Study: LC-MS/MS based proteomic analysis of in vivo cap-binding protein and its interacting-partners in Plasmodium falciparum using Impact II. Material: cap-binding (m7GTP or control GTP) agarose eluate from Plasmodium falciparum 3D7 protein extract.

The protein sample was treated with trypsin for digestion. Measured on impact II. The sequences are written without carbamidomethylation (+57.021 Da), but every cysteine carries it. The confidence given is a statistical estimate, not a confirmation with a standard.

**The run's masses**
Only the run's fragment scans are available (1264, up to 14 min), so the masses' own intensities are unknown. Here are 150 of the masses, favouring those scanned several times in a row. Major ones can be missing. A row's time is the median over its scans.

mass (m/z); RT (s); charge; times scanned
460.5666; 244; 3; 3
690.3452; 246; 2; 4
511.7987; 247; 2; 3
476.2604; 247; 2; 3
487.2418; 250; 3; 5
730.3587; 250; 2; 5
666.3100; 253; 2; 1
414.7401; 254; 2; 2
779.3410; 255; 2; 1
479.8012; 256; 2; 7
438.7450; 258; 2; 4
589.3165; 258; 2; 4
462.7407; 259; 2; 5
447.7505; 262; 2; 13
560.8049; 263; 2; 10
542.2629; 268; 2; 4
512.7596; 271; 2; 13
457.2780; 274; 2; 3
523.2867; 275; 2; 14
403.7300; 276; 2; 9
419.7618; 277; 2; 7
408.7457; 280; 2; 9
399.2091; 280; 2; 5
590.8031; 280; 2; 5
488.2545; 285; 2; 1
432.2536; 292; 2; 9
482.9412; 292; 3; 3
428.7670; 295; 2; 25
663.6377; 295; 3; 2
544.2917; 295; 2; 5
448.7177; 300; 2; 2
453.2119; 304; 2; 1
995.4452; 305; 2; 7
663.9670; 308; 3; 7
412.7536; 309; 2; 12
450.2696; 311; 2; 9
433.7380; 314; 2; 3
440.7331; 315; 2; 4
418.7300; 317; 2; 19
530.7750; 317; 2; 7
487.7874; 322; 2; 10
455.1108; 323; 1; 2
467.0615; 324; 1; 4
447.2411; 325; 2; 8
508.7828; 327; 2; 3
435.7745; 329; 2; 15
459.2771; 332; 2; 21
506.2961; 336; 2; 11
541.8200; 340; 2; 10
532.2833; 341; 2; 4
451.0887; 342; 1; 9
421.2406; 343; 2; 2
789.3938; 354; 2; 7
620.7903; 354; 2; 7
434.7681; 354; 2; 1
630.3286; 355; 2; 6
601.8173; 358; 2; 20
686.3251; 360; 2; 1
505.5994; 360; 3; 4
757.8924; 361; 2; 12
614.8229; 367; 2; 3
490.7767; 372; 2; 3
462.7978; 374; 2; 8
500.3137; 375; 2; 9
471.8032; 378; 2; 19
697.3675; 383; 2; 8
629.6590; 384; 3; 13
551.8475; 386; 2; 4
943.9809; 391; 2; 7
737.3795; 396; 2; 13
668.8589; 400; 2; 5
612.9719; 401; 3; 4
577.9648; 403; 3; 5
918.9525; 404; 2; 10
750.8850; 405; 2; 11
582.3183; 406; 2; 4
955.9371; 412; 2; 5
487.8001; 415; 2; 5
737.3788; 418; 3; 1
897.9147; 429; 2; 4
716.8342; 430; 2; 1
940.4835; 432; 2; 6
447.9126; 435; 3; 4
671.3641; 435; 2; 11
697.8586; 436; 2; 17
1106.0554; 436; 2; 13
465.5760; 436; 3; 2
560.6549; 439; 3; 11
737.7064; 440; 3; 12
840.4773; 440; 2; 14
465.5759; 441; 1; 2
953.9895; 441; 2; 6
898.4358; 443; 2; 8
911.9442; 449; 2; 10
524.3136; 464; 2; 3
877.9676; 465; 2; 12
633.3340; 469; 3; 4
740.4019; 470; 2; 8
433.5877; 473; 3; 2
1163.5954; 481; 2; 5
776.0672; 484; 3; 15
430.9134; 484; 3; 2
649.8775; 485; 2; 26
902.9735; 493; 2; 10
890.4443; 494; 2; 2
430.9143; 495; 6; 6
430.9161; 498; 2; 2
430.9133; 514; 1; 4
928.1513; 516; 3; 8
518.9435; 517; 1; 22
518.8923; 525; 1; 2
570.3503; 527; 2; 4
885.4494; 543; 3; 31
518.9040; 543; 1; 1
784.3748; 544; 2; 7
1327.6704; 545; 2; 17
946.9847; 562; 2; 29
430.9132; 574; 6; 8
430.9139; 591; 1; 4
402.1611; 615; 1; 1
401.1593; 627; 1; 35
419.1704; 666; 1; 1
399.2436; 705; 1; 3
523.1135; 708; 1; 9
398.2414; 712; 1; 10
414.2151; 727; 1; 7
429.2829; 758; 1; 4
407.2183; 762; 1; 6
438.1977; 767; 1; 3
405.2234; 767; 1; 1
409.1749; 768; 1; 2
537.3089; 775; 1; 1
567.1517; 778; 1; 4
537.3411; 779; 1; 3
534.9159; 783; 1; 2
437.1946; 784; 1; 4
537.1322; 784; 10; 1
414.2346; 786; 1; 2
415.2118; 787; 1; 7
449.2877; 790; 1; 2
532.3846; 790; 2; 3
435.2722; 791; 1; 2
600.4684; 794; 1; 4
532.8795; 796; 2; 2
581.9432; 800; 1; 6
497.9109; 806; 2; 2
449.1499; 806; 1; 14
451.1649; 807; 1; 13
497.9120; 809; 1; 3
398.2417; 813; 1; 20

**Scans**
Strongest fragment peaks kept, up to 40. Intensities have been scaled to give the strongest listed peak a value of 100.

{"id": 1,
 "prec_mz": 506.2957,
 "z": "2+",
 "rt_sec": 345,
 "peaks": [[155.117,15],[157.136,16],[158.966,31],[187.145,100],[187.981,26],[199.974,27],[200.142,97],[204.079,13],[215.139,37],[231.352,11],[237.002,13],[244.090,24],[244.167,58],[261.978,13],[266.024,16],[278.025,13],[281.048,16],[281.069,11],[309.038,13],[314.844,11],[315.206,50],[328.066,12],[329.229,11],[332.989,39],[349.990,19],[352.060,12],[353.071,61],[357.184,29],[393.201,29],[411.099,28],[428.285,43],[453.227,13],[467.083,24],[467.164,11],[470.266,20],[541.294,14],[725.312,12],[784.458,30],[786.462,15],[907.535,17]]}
What each peak is: 200.142 is a2 | 244.167 is y2 | 315.206 is y3 | 428.285 is y4 | 784.458 is y7
Putative peptide: NINEIIAPK [probable]

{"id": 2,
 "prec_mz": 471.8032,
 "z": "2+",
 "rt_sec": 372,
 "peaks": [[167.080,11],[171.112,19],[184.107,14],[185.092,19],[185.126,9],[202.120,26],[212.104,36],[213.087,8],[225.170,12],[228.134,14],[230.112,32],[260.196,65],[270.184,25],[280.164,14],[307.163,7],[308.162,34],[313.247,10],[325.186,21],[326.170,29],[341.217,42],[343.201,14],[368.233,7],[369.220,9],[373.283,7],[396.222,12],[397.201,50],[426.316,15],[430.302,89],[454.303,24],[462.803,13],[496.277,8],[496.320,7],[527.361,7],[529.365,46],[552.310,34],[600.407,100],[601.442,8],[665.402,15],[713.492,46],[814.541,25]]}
What each peak is: 600.407 is y6 | 430.302 is y4 | 260.196 is y2 | 397.201 is b4-NH3 | 529.365 is y5 | 713.492 is y7 | 341.217 is internal IAVG | 212.104 is b2-H2O | 552.310 is b6-H2O | 230.112 is b2 | 326.170 is b3-NH3 | 202.120 is a2 | 270.184 is internal VGI | 814.541 is y8 | 325.186 is b3-H2O | 171.112 is internal AV | 665.402 is b7-H2O | 228.134 is internal AVG | 343.201 is b3 | 462.803 is parent-H2O++ | 396.222 is b4-H2O | 185.126 is internal IA | 213.087 is b2-NH3 | 496.277 is b5-NH3 | 373.283 is y3
Putative peptide: QTIAVGIIK [secure]

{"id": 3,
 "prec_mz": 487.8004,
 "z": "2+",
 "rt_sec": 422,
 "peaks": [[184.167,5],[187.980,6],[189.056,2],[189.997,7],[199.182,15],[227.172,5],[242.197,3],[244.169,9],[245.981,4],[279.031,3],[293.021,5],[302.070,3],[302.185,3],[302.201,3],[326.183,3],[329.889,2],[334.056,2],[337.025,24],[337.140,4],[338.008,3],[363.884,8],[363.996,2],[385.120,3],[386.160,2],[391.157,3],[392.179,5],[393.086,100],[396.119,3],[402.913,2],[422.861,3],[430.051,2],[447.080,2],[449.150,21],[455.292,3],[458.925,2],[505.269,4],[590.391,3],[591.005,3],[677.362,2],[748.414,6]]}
What each peak is: 199.182 is a2 | 244.169 is y2 | 748.414 is y6 | 227.172 is b2 | 455.292 is b4
Putative peptide: IIEVYIPK [probable]

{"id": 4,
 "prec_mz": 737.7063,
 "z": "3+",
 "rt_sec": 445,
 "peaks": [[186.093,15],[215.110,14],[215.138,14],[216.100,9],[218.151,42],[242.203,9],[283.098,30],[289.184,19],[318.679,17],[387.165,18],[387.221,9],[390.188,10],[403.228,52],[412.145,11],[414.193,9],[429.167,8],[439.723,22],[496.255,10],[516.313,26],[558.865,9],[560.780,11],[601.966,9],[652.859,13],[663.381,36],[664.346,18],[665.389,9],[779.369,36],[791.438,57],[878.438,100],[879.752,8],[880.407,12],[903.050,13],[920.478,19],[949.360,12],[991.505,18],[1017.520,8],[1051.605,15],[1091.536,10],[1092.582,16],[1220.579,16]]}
What each peak is: 878.438 is b8 | 791.438 is y7 | 403.228 is y4 | 218.151 is y2 | 779.369 is b7 | 663.381 is y6 | 516.313 is y5 | 439.723 is b8++ | 289.184 is y3 | 920.478 is y8 | 664.346 is b6 | 991.505 is b9 | 1220.579 is y11 | 560.780 is b10++ | 390.188 is b7++ | 496.255 is b9++ | 1091.536 is y10 | 1017.520 is y9-NH3
Putative peptide: LGEHNIDVLEGNEQFINAAK [secure]

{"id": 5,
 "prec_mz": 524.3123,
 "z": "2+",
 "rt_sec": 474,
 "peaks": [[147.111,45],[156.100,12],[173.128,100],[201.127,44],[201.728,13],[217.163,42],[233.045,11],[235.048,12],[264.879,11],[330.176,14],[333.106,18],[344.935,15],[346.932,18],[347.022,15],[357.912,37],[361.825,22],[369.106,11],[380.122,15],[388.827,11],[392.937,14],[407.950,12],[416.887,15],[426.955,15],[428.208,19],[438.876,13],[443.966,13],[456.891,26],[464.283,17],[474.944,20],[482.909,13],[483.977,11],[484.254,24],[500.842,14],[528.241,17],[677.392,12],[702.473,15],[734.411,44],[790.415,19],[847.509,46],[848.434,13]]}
What each peak is: 173.128 is a2 | 147.111 is y1 | 734.411 is y7 | 464.283 is y4 | 677.392 is y6
Putative peptide: SLLGNVGFIK [secure]

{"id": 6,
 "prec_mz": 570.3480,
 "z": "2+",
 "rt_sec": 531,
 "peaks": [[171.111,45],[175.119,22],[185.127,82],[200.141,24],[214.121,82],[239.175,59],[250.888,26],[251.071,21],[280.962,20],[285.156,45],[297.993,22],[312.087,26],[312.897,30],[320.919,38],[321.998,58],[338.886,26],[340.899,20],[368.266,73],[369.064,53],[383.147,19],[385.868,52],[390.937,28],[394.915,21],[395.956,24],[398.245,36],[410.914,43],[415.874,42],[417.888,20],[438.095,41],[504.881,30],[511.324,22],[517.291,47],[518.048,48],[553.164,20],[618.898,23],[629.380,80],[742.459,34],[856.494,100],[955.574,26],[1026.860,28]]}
What each peak is: 856.494 is y7 | 185.127 is b2 | 629.380 is y5 | 285.156 is internal AVN | 398.245 is b4 | 742.459 is y6 | 955.574 is y8 | 511.324 is b5 | 175.119 is y1
Putative peptide: LAVNLIPFPR [probable]

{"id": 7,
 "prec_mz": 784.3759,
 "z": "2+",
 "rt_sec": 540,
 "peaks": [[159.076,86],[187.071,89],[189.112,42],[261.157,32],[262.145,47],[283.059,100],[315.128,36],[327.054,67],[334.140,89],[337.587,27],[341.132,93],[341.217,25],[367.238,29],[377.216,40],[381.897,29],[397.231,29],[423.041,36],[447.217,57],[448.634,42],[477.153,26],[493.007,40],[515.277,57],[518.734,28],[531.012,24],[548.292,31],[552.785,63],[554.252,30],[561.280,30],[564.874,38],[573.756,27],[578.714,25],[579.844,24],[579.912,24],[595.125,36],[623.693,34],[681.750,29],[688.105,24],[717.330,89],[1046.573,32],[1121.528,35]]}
What each peak is: 187.071 is b2 | 334.140 is b3 | 717.330 is y5 | 159.076 is a2 | 447.217 is b4 | 1121.528 is y9 | 554.252 is y4
Putative peptide: DAFLGSFLYEYSR [probable]

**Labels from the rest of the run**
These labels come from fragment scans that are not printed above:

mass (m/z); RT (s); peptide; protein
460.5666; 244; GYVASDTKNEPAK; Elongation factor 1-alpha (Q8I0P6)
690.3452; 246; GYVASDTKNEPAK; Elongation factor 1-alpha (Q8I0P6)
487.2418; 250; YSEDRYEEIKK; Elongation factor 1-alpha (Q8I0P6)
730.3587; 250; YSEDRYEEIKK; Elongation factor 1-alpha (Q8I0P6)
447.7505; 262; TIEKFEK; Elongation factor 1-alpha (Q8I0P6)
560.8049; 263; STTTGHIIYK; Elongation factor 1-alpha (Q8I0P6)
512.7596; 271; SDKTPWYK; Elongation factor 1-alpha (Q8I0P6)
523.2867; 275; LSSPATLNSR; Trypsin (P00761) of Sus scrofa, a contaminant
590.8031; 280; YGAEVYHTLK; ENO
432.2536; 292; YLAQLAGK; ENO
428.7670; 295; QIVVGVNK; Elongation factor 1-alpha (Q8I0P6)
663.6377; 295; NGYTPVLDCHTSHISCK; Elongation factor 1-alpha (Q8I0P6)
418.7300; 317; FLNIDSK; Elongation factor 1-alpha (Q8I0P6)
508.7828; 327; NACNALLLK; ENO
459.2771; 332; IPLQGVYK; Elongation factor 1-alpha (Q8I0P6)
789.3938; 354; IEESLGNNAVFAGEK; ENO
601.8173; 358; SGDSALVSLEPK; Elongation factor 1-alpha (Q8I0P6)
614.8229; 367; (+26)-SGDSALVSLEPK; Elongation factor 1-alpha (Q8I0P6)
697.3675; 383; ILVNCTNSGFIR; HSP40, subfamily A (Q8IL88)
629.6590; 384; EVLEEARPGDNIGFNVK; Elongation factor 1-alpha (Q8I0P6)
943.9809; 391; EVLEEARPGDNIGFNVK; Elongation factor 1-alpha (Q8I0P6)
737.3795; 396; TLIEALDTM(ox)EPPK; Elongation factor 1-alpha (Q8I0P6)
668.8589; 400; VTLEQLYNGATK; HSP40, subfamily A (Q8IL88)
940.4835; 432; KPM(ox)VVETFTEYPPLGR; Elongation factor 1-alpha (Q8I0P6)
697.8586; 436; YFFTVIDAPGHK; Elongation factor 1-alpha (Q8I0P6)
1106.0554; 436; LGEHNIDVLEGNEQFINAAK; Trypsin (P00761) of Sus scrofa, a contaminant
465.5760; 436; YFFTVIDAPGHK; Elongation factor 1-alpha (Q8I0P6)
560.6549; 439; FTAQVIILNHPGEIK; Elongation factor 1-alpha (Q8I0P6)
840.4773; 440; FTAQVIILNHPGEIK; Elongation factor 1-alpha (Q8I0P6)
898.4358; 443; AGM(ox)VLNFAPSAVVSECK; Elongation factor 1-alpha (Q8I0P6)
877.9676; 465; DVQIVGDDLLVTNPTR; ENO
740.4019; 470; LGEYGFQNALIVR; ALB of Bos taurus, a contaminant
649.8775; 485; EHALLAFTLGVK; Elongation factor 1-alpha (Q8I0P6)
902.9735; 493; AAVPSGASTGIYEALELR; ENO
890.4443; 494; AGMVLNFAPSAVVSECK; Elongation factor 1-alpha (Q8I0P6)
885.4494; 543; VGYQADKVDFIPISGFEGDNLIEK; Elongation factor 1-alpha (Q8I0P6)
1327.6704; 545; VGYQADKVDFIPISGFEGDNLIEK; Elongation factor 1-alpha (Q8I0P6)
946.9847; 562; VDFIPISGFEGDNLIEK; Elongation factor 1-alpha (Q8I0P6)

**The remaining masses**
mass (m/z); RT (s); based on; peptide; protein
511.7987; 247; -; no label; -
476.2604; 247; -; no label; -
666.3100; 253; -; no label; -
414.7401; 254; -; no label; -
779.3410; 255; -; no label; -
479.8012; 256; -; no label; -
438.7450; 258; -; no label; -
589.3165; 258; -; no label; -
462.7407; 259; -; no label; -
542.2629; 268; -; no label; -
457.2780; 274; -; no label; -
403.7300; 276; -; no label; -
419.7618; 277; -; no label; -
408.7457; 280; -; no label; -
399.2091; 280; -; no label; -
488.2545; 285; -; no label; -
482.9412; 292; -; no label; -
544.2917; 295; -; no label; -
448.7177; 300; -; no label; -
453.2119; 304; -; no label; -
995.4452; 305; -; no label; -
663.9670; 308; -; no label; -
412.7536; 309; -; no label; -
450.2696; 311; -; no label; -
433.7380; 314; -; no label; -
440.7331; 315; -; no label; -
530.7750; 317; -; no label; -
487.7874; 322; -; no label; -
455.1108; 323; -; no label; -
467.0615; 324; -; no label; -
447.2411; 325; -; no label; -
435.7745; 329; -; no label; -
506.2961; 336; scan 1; NINEIIAPK; ENO
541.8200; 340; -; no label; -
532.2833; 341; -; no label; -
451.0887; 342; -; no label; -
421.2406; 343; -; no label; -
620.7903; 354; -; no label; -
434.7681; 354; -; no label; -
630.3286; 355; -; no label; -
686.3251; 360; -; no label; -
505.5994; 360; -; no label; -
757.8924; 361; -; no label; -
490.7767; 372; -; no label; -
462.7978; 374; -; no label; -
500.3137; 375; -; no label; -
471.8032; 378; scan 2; QTIAVGIIK; Elongation factor 1-alpha (Q8I0P6)
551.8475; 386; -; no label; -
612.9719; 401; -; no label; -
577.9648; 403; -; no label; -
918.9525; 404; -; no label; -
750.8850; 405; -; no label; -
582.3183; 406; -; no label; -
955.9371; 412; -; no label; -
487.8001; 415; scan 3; IIEVYIPK; HSP40, subfamily A (Q8IL88)
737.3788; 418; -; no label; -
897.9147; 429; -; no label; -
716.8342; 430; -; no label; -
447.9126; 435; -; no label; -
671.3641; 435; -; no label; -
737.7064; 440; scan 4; LGEHNIDVLEGNEQFINAAK; Trypsin (P00761) of Sus scrofa, a contaminant
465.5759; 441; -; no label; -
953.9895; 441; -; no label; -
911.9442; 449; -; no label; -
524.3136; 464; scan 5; SLLGNVGFIK; Clustered-asparagine-rich protein (P13824)
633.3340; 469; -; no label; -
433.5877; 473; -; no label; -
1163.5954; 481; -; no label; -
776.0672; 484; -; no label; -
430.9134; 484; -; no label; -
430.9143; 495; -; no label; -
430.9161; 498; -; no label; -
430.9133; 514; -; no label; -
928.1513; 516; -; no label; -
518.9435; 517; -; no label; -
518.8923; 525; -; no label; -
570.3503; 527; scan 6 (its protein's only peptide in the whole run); LAVNLIPFPR; PF10_0084 (or a close relative) (rests on one peptide)
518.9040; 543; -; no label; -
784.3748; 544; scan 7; DAFLGSFLYEYSR; ALB of Bos taurus, a contaminant
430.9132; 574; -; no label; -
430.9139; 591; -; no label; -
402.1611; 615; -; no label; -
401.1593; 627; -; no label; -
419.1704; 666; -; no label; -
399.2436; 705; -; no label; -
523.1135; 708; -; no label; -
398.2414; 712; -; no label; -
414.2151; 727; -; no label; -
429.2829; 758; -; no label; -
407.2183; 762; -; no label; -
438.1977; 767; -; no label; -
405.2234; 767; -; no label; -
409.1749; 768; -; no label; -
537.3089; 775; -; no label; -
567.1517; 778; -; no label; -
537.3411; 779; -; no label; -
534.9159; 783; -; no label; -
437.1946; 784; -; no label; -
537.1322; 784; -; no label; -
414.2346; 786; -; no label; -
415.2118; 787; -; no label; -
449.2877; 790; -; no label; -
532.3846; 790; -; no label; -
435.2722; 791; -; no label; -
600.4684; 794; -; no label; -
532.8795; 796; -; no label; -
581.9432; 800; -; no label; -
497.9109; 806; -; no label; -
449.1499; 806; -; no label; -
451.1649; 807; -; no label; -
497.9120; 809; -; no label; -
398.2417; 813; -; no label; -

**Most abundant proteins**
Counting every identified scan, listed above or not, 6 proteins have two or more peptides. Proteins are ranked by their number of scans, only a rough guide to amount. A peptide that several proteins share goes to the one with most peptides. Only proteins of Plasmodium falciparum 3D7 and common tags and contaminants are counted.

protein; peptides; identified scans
Elongation factor 1-alpha (PF3D7_1357000, Q8I0P6); 26; 316
Trypsin (P00761, Sus scrofa), a common contaminant; 3; 55
Enolase (ENO, Q8IJN7); 7; 42
Albumin (ALB, P02769, Bos taurus), a common contaminant; 2; 15
HSP40, subfamily A (PF3D7_1437900, Q8IL88); 3; 14
Clustered-asparagine-rich protein (P13824); 2; 3